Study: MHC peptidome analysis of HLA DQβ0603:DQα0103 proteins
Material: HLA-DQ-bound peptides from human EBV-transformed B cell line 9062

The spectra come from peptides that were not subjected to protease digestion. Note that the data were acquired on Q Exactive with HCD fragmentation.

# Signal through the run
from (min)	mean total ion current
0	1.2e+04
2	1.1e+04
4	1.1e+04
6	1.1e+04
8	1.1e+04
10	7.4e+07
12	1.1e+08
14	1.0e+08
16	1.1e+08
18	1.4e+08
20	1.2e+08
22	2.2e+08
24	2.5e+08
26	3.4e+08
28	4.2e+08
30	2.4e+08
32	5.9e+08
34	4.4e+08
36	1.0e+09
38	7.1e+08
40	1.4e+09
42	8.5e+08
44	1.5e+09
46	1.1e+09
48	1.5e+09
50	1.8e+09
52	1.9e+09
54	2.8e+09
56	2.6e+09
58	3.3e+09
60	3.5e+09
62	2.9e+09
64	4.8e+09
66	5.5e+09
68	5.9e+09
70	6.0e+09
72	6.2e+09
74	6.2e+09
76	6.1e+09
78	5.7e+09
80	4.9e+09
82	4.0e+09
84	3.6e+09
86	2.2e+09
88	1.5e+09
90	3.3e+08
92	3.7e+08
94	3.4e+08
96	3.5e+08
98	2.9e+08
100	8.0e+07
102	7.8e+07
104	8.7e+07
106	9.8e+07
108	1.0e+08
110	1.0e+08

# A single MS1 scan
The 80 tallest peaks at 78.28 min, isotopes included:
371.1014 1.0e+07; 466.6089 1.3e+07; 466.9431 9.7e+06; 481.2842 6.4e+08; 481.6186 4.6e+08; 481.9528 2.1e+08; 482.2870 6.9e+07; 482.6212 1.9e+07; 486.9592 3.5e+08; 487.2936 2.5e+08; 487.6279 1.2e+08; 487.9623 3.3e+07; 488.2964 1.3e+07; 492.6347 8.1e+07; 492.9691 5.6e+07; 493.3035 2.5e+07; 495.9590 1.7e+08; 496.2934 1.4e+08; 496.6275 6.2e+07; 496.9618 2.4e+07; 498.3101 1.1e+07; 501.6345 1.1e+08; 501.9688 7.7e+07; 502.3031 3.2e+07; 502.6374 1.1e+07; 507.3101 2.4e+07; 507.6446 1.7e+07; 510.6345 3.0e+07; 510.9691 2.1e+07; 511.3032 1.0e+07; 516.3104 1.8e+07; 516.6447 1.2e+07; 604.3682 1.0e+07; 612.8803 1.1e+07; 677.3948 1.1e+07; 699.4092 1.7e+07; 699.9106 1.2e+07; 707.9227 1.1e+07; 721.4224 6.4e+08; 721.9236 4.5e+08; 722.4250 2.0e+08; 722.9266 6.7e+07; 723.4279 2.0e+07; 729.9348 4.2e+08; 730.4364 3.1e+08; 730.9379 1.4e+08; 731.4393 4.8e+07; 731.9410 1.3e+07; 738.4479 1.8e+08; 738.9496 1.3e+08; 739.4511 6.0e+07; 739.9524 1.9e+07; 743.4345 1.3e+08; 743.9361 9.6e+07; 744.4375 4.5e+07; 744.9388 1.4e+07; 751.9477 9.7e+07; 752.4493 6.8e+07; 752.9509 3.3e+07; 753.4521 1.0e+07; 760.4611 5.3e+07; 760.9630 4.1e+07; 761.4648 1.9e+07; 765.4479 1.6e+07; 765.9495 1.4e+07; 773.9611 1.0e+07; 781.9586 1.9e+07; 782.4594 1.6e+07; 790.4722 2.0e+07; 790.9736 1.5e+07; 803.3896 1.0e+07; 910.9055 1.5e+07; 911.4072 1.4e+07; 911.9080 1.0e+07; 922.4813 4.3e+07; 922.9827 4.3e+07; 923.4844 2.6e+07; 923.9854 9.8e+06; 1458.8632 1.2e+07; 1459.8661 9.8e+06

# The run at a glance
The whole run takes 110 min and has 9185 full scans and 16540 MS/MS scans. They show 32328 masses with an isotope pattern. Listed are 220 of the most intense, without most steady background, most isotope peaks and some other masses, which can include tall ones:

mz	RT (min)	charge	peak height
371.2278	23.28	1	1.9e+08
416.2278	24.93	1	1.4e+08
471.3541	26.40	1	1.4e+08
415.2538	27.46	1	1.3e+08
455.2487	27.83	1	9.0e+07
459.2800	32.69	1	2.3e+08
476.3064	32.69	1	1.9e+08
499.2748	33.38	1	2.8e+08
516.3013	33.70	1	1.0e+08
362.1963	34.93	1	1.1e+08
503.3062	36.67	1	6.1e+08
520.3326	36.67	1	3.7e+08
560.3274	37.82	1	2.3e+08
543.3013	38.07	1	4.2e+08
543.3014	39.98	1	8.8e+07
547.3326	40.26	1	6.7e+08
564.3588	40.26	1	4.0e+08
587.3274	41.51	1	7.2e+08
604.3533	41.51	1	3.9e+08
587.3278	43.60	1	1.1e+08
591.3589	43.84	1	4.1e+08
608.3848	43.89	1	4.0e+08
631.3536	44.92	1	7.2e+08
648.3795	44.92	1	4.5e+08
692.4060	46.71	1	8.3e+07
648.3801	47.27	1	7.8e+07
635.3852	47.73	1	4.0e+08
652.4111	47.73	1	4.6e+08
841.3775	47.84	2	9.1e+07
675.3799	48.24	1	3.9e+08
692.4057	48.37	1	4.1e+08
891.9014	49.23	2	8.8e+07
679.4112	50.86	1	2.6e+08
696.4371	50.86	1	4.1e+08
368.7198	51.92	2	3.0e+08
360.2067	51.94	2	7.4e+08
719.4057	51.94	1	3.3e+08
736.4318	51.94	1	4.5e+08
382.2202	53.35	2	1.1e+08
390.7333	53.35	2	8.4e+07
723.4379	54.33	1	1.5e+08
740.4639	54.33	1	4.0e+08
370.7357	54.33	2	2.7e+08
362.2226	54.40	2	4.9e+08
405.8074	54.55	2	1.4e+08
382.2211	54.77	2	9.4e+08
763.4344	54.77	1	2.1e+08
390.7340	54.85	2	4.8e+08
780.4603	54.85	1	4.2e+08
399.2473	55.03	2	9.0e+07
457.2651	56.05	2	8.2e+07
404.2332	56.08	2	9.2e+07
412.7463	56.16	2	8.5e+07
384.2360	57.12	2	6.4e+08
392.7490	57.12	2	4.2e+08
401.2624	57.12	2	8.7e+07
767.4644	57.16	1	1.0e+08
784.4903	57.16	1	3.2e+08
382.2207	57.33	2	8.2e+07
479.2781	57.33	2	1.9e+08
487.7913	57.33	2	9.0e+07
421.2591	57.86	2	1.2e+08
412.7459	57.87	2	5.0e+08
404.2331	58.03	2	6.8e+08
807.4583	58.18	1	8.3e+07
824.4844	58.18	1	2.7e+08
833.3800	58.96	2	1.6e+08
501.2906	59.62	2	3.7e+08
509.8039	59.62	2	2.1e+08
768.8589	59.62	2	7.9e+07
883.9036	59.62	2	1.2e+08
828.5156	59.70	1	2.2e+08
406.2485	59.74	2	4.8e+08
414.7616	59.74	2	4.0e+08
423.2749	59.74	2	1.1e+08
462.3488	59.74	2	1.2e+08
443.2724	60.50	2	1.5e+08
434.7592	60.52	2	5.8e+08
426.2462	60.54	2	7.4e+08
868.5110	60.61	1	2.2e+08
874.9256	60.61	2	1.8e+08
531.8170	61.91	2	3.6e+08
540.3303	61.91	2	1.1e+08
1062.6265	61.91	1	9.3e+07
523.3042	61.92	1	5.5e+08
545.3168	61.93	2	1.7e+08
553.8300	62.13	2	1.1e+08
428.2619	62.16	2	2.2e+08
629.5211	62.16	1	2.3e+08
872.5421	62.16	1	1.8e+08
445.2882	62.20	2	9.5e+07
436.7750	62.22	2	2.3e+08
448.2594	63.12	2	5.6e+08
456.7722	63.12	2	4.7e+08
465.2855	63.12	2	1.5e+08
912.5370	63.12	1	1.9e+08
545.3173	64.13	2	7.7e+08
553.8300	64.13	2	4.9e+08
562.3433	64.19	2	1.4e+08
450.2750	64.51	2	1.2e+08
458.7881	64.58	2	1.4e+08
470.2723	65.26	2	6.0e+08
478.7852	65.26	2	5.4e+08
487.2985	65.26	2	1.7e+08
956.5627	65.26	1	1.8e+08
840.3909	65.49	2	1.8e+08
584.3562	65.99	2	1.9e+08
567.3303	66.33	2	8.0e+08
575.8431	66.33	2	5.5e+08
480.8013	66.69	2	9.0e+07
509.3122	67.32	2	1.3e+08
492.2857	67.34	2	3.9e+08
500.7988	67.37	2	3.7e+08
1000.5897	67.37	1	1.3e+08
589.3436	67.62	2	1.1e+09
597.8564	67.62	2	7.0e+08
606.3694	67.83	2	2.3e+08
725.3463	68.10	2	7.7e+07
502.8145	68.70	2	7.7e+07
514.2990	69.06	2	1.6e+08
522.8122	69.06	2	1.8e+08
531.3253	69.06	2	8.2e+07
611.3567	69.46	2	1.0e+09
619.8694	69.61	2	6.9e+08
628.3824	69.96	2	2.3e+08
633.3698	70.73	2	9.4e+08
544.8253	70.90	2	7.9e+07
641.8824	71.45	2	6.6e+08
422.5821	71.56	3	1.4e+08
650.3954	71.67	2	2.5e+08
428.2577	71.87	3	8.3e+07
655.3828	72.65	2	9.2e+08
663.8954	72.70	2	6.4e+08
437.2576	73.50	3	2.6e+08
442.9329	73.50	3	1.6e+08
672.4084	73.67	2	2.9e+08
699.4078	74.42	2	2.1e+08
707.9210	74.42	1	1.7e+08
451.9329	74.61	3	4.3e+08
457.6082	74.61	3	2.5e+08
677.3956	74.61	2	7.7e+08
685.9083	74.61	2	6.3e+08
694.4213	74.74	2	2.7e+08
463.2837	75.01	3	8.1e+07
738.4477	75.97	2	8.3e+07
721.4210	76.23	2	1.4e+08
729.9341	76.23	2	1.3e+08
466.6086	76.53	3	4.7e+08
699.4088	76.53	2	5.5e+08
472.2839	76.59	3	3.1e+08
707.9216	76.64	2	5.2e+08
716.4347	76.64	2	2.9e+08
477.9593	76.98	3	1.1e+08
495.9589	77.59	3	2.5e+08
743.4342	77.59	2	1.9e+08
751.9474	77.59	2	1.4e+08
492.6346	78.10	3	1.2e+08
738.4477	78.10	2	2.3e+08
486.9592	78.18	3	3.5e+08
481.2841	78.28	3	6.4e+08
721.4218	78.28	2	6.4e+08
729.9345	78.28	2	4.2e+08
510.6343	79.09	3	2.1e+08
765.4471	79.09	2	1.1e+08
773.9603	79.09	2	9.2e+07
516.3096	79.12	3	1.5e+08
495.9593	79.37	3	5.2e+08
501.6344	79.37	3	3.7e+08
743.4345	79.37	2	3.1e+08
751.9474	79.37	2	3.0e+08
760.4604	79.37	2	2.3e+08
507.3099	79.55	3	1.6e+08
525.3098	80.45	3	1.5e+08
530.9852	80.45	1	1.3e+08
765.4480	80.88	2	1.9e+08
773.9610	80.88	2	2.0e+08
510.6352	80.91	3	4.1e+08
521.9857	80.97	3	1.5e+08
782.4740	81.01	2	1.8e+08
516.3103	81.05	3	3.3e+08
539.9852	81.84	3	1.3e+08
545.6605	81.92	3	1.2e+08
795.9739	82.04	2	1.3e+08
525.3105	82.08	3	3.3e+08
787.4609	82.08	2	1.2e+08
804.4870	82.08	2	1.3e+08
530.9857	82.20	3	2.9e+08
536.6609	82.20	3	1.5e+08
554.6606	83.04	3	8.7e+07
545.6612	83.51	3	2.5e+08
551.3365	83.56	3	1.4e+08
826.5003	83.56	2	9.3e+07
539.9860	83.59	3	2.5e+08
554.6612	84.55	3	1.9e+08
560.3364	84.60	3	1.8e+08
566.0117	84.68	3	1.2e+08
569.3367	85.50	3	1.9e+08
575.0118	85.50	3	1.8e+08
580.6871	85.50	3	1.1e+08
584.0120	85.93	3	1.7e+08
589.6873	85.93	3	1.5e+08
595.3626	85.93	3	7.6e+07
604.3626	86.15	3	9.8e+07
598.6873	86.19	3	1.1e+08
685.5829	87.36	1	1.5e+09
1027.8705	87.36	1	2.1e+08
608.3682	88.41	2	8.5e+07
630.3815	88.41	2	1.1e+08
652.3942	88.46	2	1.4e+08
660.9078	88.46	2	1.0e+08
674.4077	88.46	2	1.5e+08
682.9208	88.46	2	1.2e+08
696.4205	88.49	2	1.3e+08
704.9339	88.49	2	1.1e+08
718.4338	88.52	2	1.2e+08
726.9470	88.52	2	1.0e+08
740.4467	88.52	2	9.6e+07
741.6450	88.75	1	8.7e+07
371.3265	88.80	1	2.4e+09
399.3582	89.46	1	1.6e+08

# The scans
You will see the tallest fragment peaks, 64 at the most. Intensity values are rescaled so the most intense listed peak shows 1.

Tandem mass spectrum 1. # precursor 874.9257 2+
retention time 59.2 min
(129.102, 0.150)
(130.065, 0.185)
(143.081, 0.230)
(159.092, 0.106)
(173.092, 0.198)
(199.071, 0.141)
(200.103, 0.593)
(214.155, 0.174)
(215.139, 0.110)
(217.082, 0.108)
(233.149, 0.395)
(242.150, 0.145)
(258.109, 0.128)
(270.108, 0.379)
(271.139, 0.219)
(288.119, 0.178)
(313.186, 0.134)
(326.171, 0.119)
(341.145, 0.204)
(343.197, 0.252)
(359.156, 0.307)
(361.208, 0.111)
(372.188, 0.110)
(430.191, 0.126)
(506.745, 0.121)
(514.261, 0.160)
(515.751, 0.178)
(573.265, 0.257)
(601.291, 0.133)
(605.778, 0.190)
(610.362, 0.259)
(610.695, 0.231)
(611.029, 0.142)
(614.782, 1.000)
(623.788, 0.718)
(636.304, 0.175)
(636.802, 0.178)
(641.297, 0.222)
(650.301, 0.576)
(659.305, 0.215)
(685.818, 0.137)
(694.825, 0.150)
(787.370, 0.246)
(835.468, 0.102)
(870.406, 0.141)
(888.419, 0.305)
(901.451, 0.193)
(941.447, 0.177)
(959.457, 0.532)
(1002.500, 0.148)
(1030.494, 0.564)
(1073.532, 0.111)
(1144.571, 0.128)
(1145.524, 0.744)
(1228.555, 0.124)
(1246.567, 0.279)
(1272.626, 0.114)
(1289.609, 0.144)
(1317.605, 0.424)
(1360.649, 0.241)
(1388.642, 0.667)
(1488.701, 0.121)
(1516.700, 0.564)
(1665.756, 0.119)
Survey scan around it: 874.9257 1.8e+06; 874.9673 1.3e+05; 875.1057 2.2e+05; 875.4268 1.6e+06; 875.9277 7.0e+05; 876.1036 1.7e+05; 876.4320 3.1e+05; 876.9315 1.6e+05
Peptide call: EDLRSWTAADTAAQIT (almost certain, 99%)
Source protein: HLA class I histocompatibility antigen, B alpha chain (HLA-B, P01889) (or a close relative)
Fragment ions: b11-H2O^2+ = 614.782 | b10 = 1145.524 | b11^2+ = 623.788 | b13 = 1388.642 | AQ internal = 200.103 | b12-H2O^2+ = 650.301 | b9 = 1030.494 | b14 = 1516.700 | b8 = 959.457 | b12 = 1317.605 | y2 = 233.149 | ADT-H2O internal = 270.108 | TAAD internal = 359.156 | b7 = 888.419 | b11 = 1246.567 | b10^2+ = 573.265 | y3-H2O = 343.197 | b6 = 787.370 | a13 = 1360.649 | AA internal = 143.081 | AAQ internal = 271.139 | b12^2+ = 659.305 | TA internal = 173.092 | ADT internal = 288.119 | b9^2+ = 515.751 | b8-H2O = 941.447 | QI-CO internal = 214.155 | b4 = 514.261 | b13^2+ = 694.825 | a9 = 1002.500 | QI internal = 242.150 | a12 = 1289.609 | b7-H2O = 870.406 | b13-H2O^2+ = 685.818 | AQI internal = 313.186 | b5 = 601.291 | AAD internal = 258.109 | b11-H2O = 1228.555 | a14 = 1488.701 | b9-H2O^2+ = 506.745 | y3 = 361.208 | y2-H2O = 215.139 | TAAQ internal = 372.188 | a2 = 217.082 | immonium W = 159.092

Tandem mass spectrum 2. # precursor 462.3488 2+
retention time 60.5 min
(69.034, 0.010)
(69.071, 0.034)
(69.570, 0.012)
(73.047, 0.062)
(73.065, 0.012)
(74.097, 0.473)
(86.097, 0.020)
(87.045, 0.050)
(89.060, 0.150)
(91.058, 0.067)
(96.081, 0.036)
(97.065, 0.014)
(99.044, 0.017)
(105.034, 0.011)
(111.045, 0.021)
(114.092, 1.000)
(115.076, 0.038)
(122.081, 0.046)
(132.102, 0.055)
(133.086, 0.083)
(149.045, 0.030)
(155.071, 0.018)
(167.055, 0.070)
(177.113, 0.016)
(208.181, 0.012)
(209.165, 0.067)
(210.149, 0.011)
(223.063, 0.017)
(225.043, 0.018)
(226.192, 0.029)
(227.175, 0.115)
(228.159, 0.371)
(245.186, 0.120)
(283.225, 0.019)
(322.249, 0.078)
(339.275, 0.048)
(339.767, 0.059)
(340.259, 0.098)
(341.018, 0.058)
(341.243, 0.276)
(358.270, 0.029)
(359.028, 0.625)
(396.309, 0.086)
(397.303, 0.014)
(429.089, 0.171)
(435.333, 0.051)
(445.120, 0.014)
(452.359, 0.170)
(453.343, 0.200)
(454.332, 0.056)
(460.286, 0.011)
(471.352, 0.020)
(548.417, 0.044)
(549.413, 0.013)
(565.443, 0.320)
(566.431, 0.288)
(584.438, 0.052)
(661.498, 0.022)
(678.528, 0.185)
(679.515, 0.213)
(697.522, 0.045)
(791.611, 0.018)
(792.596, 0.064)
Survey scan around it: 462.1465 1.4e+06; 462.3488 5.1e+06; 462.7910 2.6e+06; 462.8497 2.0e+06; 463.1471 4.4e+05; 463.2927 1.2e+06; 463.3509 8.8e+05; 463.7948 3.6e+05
Peptide call: LLLLLLLL (about even, 55%)
Source protein: Protein tyrosine phosphatase receptor type C-associated protein (PTPRCAP, Q14761) (or a close relative), if the peptide is right
Fragment ions: y1-H2O = 114.092 | b5 = 566.431 | b6 = 679.515 | b4 = 453.343 | y2 = 245.186 | b2 = 227.175 | b3 = 340.259 | b3-H2O = 322.249 | b2-H2O = 209.165 | b7 = 792.596 | y1 = 132.102 | y5 = 584.438 | b4-H2O = 435.333 | y6 = 697.522 | b5-H2O = 548.417 | y3 = 358.270 | b6-H2O = 661.498 | y4 = 471.352 | immonium L/I = 86.097

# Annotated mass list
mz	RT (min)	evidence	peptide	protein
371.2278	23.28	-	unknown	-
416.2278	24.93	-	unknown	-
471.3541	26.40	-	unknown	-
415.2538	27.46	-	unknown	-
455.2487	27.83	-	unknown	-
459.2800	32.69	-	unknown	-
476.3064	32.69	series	probably an ethoxylated polymer, one of a series with steps of C2H4O	-
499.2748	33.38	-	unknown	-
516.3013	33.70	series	probably an ethoxylated polymer, one of a series with steps of C2H4O	-
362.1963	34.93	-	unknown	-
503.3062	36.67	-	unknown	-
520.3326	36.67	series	probably an ethoxylated polymer, one of a series with steps of C2H4O	-
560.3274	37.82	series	probably an ethoxylated polymer, one of a series with steps of C2H4O	-
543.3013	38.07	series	probably an ethoxylated polymer, one of a series with steps of C2H4O	-
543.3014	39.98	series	probably an ethoxylated polymer, one of a series with steps of C2H4O	-
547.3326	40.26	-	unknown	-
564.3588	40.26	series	probably an ethoxylated polymer, one of a series with steps of C2H4O	-
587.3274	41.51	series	probably an ethoxylated polymer, one of a series with steps of C2H4O	-
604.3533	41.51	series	probably an ethoxylated polymer, one of a series with steps of C2H4O	-
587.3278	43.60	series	probably an ethoxylated polymer, one of a series with steps of C2H4O	-
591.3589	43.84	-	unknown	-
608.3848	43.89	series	probably an ethoxylated polymer, one of a series with steps of C2H4O	-
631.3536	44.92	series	probably an ethoxylated polymer, one of a series with steps of C2H4O	-
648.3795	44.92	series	probably an ethoxylated polymer, one of a series with steps of C2H4O	-
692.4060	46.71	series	probably an ethoxylated polymer, one of a series with steps of C2H4O	-
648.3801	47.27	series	probably an ethoxylated polymer, one of a series with steps of C2H4O	-
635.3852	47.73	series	probably an ethoxylated polymer, one of a series with steps of C2H4O	-
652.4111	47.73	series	probably an ethoxylated polymer, one of a series with steps of C2H4O	-
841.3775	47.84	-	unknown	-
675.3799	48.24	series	probably an ethoxylated polymer, one of a series with steps of C2H4O	-
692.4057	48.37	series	probably an ethoxylated polymer, one of a series with steps of C2H4O	-
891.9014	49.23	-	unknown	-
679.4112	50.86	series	probably an ethoxylated polymer, one of a series with steps of C2H4O	-
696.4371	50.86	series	probably an ethoxylated polymer, one of a series with steps of C2H4O	-
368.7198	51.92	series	probably an ethoxylated polymer, one of a series with steps of C2H4O	-
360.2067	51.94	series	probably an ethoxylated polymer, one of a series with steps of C2H4O	-
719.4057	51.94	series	probably an ethoxylated polymer, one of a series with steps of C2H4O	-
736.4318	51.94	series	probably an ethoxylated polymer, one of a series with steps of C2H4O	-
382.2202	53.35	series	probably an ethoxylated polymer, one of a series with steps of C2H4O	-
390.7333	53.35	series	probably an ethoxylated polymer, one of a series with steps of C2H4O	-
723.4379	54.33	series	probably an ethoxylated polymer, one of a series with steps of C2H4O	-
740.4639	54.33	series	probably an ethoxylated polymer, one of a series with steps of C2H4O	-
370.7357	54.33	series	probably an ethoxylated polymer, one of a series with steps of C2H4O	-
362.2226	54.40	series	probably an ethoxylated polymer, one of a series with steps of C2H4O	-
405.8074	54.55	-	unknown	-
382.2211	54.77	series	probably an ethoxylated polymer, one of a series with steps of C2H4O	-
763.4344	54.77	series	probably an ethoxylated polymer, one of a series with steps of C2H4O	-
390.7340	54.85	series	probably an ethoxylated polymer, one of a series with steps of C2H4O	-
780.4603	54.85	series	probably an ethoxylated polymer, one of a series with steps of C2H4O	-
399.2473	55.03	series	probably an ethoxylated polymer, one of a series with steps of C2H4O	-
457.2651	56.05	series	probably an ethoxylated polymer, one of a series with steps of C2H4O	-
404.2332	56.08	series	probably an ethoxylated polymer, one of a series with steps of C2H4O	-
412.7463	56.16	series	probably an ethoxylated polymer, one of a series with steps of C2H4O	-
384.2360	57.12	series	probably an ethoxylated polymer, one of a series with steps of C2H4O	-
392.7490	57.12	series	probably an ethoxylated polymer, one of a series with steps of C2H4O	-
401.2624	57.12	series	probably an ethoxylated polymer, one of a series with steps of C2H4O	-
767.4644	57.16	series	probably an ethoxylated polymer, one of a series with steps of C2H4O	-
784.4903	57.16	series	probably an ethoxylated polymer, one of a series with steps of C2H4O	-
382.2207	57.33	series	probably an ethoxylated polymer, one of a series with steps of C2H4O	-
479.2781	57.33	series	probably an ethoxylated polymer, one of a series with steps of C2H4O	-
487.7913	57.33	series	probably an ethoxylated polymer, one of a series with steps of C2H4O	-
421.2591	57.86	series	probably an ethoxylated polymer, one of a series with steps of C2H4O	-
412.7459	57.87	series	probably an ethoxylated polymer, one of a series with steps of C2H4O	-
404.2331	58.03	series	probably an ethoxylated polymer, one of a series with steps of C2H4O	-
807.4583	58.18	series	probably an ethoxylated polymer, one of a series with steps of C2H4O	-
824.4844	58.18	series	probably an ethoxylated polymer, one of a series with steps of C2H4O	-
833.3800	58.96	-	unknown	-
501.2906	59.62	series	probably an ethoxylated polymer, one of a series with steps of C2H4O	-
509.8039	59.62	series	probably an ethoxylated polymer, one of a series with steps of C2H4O	-
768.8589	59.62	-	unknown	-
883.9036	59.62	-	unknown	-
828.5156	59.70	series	probably an ethoxylated polymer, one of a series with steps of C2H4O	-
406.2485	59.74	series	probably an ethoxylated polymer, one of a series with steps of C2H4O	-
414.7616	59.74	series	probably an ethoxylated polymer, one of a series with steps of C2H4O	-
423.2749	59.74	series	probably an ethoxylated polymer, one of a series with steps of C2H4O	-
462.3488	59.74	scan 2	LLLLLLLL (uncertain)	PTPRCAP (or a close relative), if the peptide is right
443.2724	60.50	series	probably an ethoxylated polymer, one of a series with steps of C2H4O	-
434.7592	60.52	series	probably an ethoxylated polymer, one of a series with steps of C2H4O	-
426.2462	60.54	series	probably an ethoxylated polymer, one of a series with steps of C2H4O	-
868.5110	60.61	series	probably an ethoxylated polymer, one of a series with steps of C2H4O	-
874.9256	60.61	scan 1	EDLRSWTAADTAAQIT	HLA-B (or a close relative)
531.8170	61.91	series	probably an ethoxylated polymer, one of a series with steps of C2H4O	-
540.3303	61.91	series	probably an ethoxylated polymer, one of a series with steps of C2H4O	-
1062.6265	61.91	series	probably an ethoxylated polymer, one of a series with steps of C2H4O	-
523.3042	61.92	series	probably an ethoxylated polymer, one of a series with steps of C2H4O	-
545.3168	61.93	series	probably an ethoxylated polymer, one of a series with steps of C2H4O	-
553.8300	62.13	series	probably an ethoxylated polymer, one of a series with steps of C2H4O	-
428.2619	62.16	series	probably an ethoxylated polymer, one of a series with steps of C2H4O	-
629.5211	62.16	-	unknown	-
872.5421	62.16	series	probably an ethoxylated polymer, one of a series with steps of C2H4O	-
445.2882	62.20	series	probably an ethoxylated polymer, one of a series with steps of C2H4O	-
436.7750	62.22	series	probably an ethoxylated polymer, one of a series with steps of C2H4O	-
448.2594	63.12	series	probably an ethoxylated polymer, one of a series with steps of C2H4O	-
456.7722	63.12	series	probably an ethoxylated polymer, one of a series with steps of C2H4O	-
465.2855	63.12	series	probably an ethoxylated polymer, one of a series with steps of C2H4O	-
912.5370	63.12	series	probably an ethoxylated polymer, one of a series with steps of C2H4O	-
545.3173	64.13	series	probably an ethoxylated polymer, one of a series with steps of C2H4O	-
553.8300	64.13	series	probably an ethoxylated polymer, one of a series with steps of C2H4O	-
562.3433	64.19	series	probably an ethoxylated polymer, one of a series with steps of C2H4O	-
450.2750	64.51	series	probably an ethoxylated polymer, one of a series with steps of C2H4O	-
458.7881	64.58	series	probably an ethoxylated polymer, one of a series with steps of C2H4O	-
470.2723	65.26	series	probably an ethoxylated polymer, one of a series with steps of C2H4O	-
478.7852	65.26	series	probably an ethoxylated polymer, one of a series with steps of C2H4O	-
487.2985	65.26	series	probably an ethoxylated polymer, one of a series with steps of C2H4O	-
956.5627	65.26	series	probably an ethoxylated polymer, one of a series with steps of C2H4O	-
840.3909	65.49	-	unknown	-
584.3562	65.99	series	probably an ethoxylated polymer, one of a series with steps of C2H4O	-
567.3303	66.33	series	probably an ethoxylated polymer, one of a series with steps of C2H4O	-
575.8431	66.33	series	probably an ethoxylated polymer, one of a series with steps of C2H4O	-
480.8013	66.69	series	probably an ethoxylated polymer, one of a series with steps of C2H4O	-
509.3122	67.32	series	probably an ethoxylated polymer, one of a series with steps of C2H4O	-
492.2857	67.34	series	probably an ethoxylated polymer, one of a series with steps of C2H4O	-
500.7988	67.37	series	probably an ethoxylated polymer, one of a series with steps of C2H4O	-
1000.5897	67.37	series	probably an ethoxylated polymer, one of a series with steps of C2H4O	-
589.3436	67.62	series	probably an ethoxylated polymer, one of a series with steps of C2H4O	-
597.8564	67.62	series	probably an ethoxylated polymer, one of a series with steps of C2H4O	-
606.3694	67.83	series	probably an ethoxylated polymer, one of a series with steps of C2H4O	-
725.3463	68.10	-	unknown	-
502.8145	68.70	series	probably an ethoxylated polymer, one of a series with steps of C2H4O	-
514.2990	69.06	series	probably an ethoxylated polymer, one of a series with steps of C2H4O	-
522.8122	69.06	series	probably an ethoxylated polymer, one of a series with steps of C2H4O	-
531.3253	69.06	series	probably an ethoxylated polymer, one of a series with steps of C2H4O	-
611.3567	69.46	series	probably an ethoxylated polymer, one of a series with steps of C2H4O	-
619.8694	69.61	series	probably an ethoxylated polymer, one of a series with steps of C2H4O	-
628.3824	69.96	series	probably an ethoxylated polymer, one of a series with steps of C2H4O	-
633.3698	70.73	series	probably an ethoxylated polymer, one of a series with steps of C2H4O	-
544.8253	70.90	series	probably an ethoxylated polymer, one of a series with steps of C2H4O	-
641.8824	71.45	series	probably an ethoxylated polymer, one of a series with steps of C2H4O	-
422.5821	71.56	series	probably an ethoxylated polymer, one of a series with steps of C2H4O	-
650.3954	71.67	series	probably an ethoxylated polymer, one of a series with steps of C2H4O	-
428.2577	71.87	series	probably an ethoxylated polymer, one of a series with steps of C2H4O	-
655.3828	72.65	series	probably an ethoxylated polymer, one of a series with steps of C2H4O	-
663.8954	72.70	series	probably an ethoxylated polymer, one of a series with steps of C2H4O	-
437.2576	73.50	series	probably an ethoxylated polymer, one of a series with steps of C2H4O	-
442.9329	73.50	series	probably an ethoxylated polymer, one of a series with steps of C2H4O	-
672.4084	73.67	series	probably an ethoxylated polymer, one of a series with steps of C2H4O	-
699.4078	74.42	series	probably an ethoxylated polymer, one of a series with steps of C2H4O	-
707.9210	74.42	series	probably an ethoxylated polymer, one of a series with steps of C2H4O	-
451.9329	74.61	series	probably an ethoxylated polymer, one of a series with steps of C2H4O	-
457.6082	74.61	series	probably an ethoxylated polymer, one of a series with steps of C2H4O	-
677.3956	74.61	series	probably an ethoxylated polymer, one of a series with steps of C2H4O	-
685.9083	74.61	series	probably an ethoxylated polymer, one of a series with steps of C2H4O	-
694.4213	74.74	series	probably an ethoxylated polymer, one of a series with steps of C2H4O	-
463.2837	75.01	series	probably an ethoxylated polymer, one of a series with steps of C2H4O	-
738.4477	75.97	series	probably an ethoxylated polymer, one of a series with steps of C2H4O	-
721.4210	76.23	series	probably an ethoxylated polymer, one of a series with steps of C2H4O	-
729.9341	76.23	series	probably an ethoxylated polymer, one of a series with steps of C2H4O	-
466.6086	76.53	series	probably an ethoxylated polymer, one of a series with steps of C2H4O	-
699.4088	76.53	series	probably an ethoxylated polymer, one of a series with steps of C2H4O	-
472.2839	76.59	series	probably an ethoxylated polymer, one of a series with steps of C2H4O	-
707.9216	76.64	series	probably an ethoxylated polymer, one of a series with steps of C2H4O	-
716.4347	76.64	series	probably an ethoxylated polymer, one of a series with steps of C2H4O	-
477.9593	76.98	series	probably an ethoxylated polymer, one of a series with steps of C2H4O	-
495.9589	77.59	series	probably an ethoxylated polymer, one of a series with steps of C2H4O	-
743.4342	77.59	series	probably an ethoxylated polymer, one of a series with steps of C2H4O	-
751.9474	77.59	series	probably an ethoxylated polymer, one of a series with steps of C2H4O	-
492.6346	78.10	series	probably an ethoxylated polymer, one of a series with steps of C2H4O	-
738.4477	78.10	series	probably an ethoxylated polymer, one of a series with steps of C2H4O	-
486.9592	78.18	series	probably an ethoxylated polymer, one of a series with steps of C2H4O	-
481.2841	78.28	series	probably an ethoxylated polymer, one of a series with steps of C2H4O	-
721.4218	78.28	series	probably an ethoxylated polymer, one of a series with steps of C2H4O	-
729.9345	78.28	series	probably an ethoxylated polymer, one of a series with steps of C2H4O	-
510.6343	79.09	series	probably an ethoxylated polymer, one of a series with steps of C2H4O	-
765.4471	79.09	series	probably an ethoxylated polymer, one of a series with steps of C2H4O	-
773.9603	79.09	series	probably an ethoxylated polymer, one of a series with steps of C2H4O	-
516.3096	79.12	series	probably an ethoxylated polymer, one of a series with steps of C2H4O	-
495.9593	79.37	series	probably an ethoxylated polymer, one of a series with steps of C2H4O	-
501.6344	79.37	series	probably an ethoxylated polymer, one of a series with steps of C2H4O	-
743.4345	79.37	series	probably an ethoxylated polymer, one of a series with steps of C2H4O	-
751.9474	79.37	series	probably an ethoxylated polymer, one of a series with steps of C2H4O	-
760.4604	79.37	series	probably an ethoxylated polymer, one of a series with steps of C2H4O	-
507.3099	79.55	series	probably an ethoxylated polymer, one of a series with steps of C2H4O	-
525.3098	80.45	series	probably an ethoxylated polymer, one of a series with steps of C2H4O	-
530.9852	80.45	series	probably an ethoxylated polymer, one of a series with steps of C2H4O	-
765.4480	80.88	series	probably an ethoxylated polymer, one of a series with steps of C2H4O	-
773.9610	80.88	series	probably an ethoxylated polymer, one of a series with steps of C2H4O	-
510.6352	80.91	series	probably an ethoxylated polymer, one of a series with steps of C2H4O	-
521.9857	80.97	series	probably an ethoxylated polymer, one of a series with steps of C2H4O	-
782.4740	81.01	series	probably an ethoxylated polymer, one of a series with steps of C2H4O	-
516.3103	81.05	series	probably an ethoxylated polymer, one of a series with steps of C2H4O	-
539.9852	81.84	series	probably an ethoxylated polymer, one of a series with steps of C2H4O	-
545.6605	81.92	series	probably an ethoxylated polymer, one of a series with steps of C2H4O	-
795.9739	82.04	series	probably an ethoxylated polymer, one of a series with steps of C2H4O	-
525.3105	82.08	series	probably an ethoxylated polymer, one of a series with steps of C2H4O	-
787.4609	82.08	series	probably an ethoxylated polymer, one of a series with steps of C2H4O	-
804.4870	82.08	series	probably an ethoxylated polymer, one of a series with steps of C2H4O	-
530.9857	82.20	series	probably an ethoxylated polymer, one of a series with steps of C2H4O	-
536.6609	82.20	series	probably an ethoxylated polymer, one of a series with steps of C2H4O	-
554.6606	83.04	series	probably an ethoxylated polymer, one of a series with steps of C2H4O	-
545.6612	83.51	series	probably an ethoxylated polymer, one of a series with steps of C2H4O	-
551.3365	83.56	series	probably an ethoxylated polymer, one of a series with steps of C2H4O	-
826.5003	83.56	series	probably an ethoxylated polymer, one of a series with steps of C2H4O	-
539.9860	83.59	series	probably an ethoxylated polymer, one of a series with steps of C2H4O	-
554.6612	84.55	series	probably an ethoxylated polymer, one of a series with steps of C2H4O	-
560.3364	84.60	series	probably an ethoxylated polymer, one of a series with steps of C2H4O	-
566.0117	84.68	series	probably an ethoxylated polymer, one of a series with steps of C2H4O	-
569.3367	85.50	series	probably an ethoxylated polymer, one of a series with steps of C2H4O	-
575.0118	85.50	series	probably an ethoxylated polymer, one of a series with steps of C2H4O	-
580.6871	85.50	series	probably an ethoxylated polymer, one of a series with steps of C2H4O	-
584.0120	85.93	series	probably an ethoxylated polymer, one of a series with steps of C2H4O	-
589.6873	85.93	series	probably an ethoxylated polymer, one of a series with steps of C2H4O	-
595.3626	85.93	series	probably an ethoxylated polymer, one of a series with steps of C2H4O	-
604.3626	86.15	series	probably an ethoxylated polymer, one of a series with steps of C2H4O	-
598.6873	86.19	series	probably an ethoxylated polymer, one of a series with steps of C2H4O	-
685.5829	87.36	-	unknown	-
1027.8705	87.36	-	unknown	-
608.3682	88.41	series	probably an ethoxylated polymer, one of a series with steps of C2H4O	-
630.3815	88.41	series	probably an ethoxylated polymer, one of a series with steps of C2H4O	-
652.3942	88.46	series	probably an ethoxylated polymer, one of a series with steps of C2H4O	-
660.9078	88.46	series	probably an ethoxylated polymer, one of a series with steps of C2H4O	-
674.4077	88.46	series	probably an ethoxylated polymer, one of a series with steps of C2H4O	-
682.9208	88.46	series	probably an ethoxylated polymer, one of a series with steps of C2H4O	-
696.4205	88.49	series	probably an ethoxylated polymer, one of a series with steps of C2H4O	-
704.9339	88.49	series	probably an ethoxylated polymer, one of a series with steps of C2H4O	-
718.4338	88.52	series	probably an ethoxylated polymer, one of a series with steps of C2H4O	-
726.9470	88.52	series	probably an ethoxylated polymer, one of a series with steps of C2H4O	-
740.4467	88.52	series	probably an ethoxylated polymer, one of a series with steps of C2H4O	-
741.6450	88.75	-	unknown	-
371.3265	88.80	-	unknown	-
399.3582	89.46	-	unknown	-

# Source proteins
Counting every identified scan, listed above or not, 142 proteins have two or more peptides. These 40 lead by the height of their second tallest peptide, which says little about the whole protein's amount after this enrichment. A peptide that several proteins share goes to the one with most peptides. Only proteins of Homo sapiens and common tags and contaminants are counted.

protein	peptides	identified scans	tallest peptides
Protein tyrosine phosphatase receptor type C-associated protein (PTPRCAP, Q14761)	3	6	1.2e+08 7.6e+07 4.5e+05
HLA class I histocompatibility antigen, B alpha chain (HLA-B, P01889)	31	86	1.8e+08 7.2e+07 7.1e+07
Actin, cytoplasmic 1 (ACTB, P60709)	35	149	6.1e+07 4.4e+07 3.6e+07
Large ribosomal subunit protein eL38 (RPL38, P63173)	9	36	2.9e+07 1.4e+07 6.4e+06
HLA class I histocompatibility antigen, alpha chain E (HLA-E, P13747)	15	27	3.1e+07 9.6e+06 8.3e+06
Sodium/potassium-transporting ATPase subunit alpha-1 (ATP1A1, P05023)	19	41	3.9e+07 9.1e+06 8.3e+06
Elongation factor 1-alpha 1 (EEF1A1, P68104) (or a close relative)	13	43	1.8e+07 7.8e+06 7.8e+06
Myosin-9 (MYH9, P35579)	37	82	8.6e+06 6.3e+06 4.0e+06
Lysosome-associated membrane glycoprotein 1 (LAMP1, P11279)	3	6	3.2e+07 6.3e+06 0
HLA class I histocompatibility antigen, A alpha chain (HLA-A, P04439) (or a close relative)	7	20	2.1e+07 6.1e+06 2.9e+06
Heat shock cognate 71 kDa protein (HSPA8, P11142)	11	26	7.3e+06 5.3e+06 3.8e+06
Tubulin alpha-1A chain (TUBA1A, Q71U36) (or a close relative)	15	27	5.3e+06 3.9e+06 3.5e+06
Tubulin beta chain (TUBB, P07437)	9	21	4.0e+06 3.7e+06 3.1e+06
2'-5'-oligoadenylate synthase 2 (OAS2, P29728)	8	12	3.8e+06 3.3e+06 2.1e+06
Large ribosomal subunit protein eL13 (RPL13, P26373)	17	32	9.8e+06 3.1e+06 2.3e+06
Solute carrier family 25 member 3 (SLC25A3, Q00325)	9	28	3.6e+06 3.0e+06 2.5e+06
Large ribosomal subunit protein eL8 (RPL7A, P62424)	20	32	9.5e+06 2.9e+06 2.4e+06
Ubiquitin-ribosomal protein eL40 fusion protein (UBA52, P62987) (or a close relative)	8	24	3.0e+06 2.9e+06 2.1e+06
Large ribosomal subunit protein uL13 (RPL13A, P40429)	9	12	3.8e+06 2.8e+06 2.2e+06
Large ribosomal subunit protein uL15 (RPL27A, P46776)	3	9	6.0e+06 2.8e+06 2.5e+06
Large ribosomal subunit protein uL4 (RPL4, P36578)	24	51	3.6e+06 2.5e+06 1.4e+06
ADP/ATP translocase 2 (SLC25A5, P05141)	13	17	2.8e+07 2.3e+06 2.0e+06
Large ribosomal subunit protein uL1 (RPL10A, P62906)	6	10	2.8e+06 2.3e+06 1.5e+06
Small ribosomal subunit protein eS27 (RPS27, P42677)	6	16	3.8e+06 2.1e+06 6.7e+05
Large ribosomal subunit protein uL2 (RPL8, P62917)	7	12	2.5e+06 2.0e+06 9.1e+05
HLA class II histocompatibility antigen, DR alpha chain (HLA-DRA, P01903)	5	13	3.8e+06 1.9e+06 1.4e+06
Large ribosomal subunit protein uL3 (RPL3, P39023)	15	23	2.0e+06 1.8e+06 1.5e+06
Large ribosomal subunit protein eL32 (RPL32, P62910)	10	21	2.6e+06 1.7e+06 1.1e+06
Small ribosomal subunit protein eS8 (RPS8, P62241)	13	20	1.7e+06 1.6e+06 1.5e+06
Large ribosomal subunit protein eL28 (RPL28, P46779)	8	14	2.1e+06 1.6e+06 9.9e+05
HLA class II histocompatibility antigen gamma chain (CD74, P04233)	3	13	1.8e+06 1.6e+06 6.8e+05
HIG1 domain family member 1A, mitochondrial (HIGD1A, Q9Y241)	2	2	3.5e+06 1.6e+06
Lymphocyte activation gene 3 protein (LAG3, P18627)	4	5	1.7e+06 1.5e+06 1.4e+06
EF-hand domain-containing protein D2 (EFHD2, Q96C19)	3	11	1.5e+06 1.4e+06 9.5e+05
Ferritin light chain (FTL, P02792)	5	6	1.4e+06 1.4e+06 1.2e+06
Unconventional myosin-Ie (MYO1E, Q12965)	5	7	2.6e+06 1.2e+06 0
Large ribosomal subunit protein eL24 (RPL24, P83731)	10	23	2.7e+06 1.1e+06 7.9e+05
Large ribosomal subunit protein eL14 (RPL14, P50914)	9	13	1.3e+06 1.1e+06 9.8e+05
POTE ankyrin domain family member E (POTEE, Q6S8J3) (or a close relative)	2	11	4.6e+06 1.1e+06
Protein disulfide-isomerase A3 (PDIA3, P30101)	2	9	1.4e+06 1.1e+06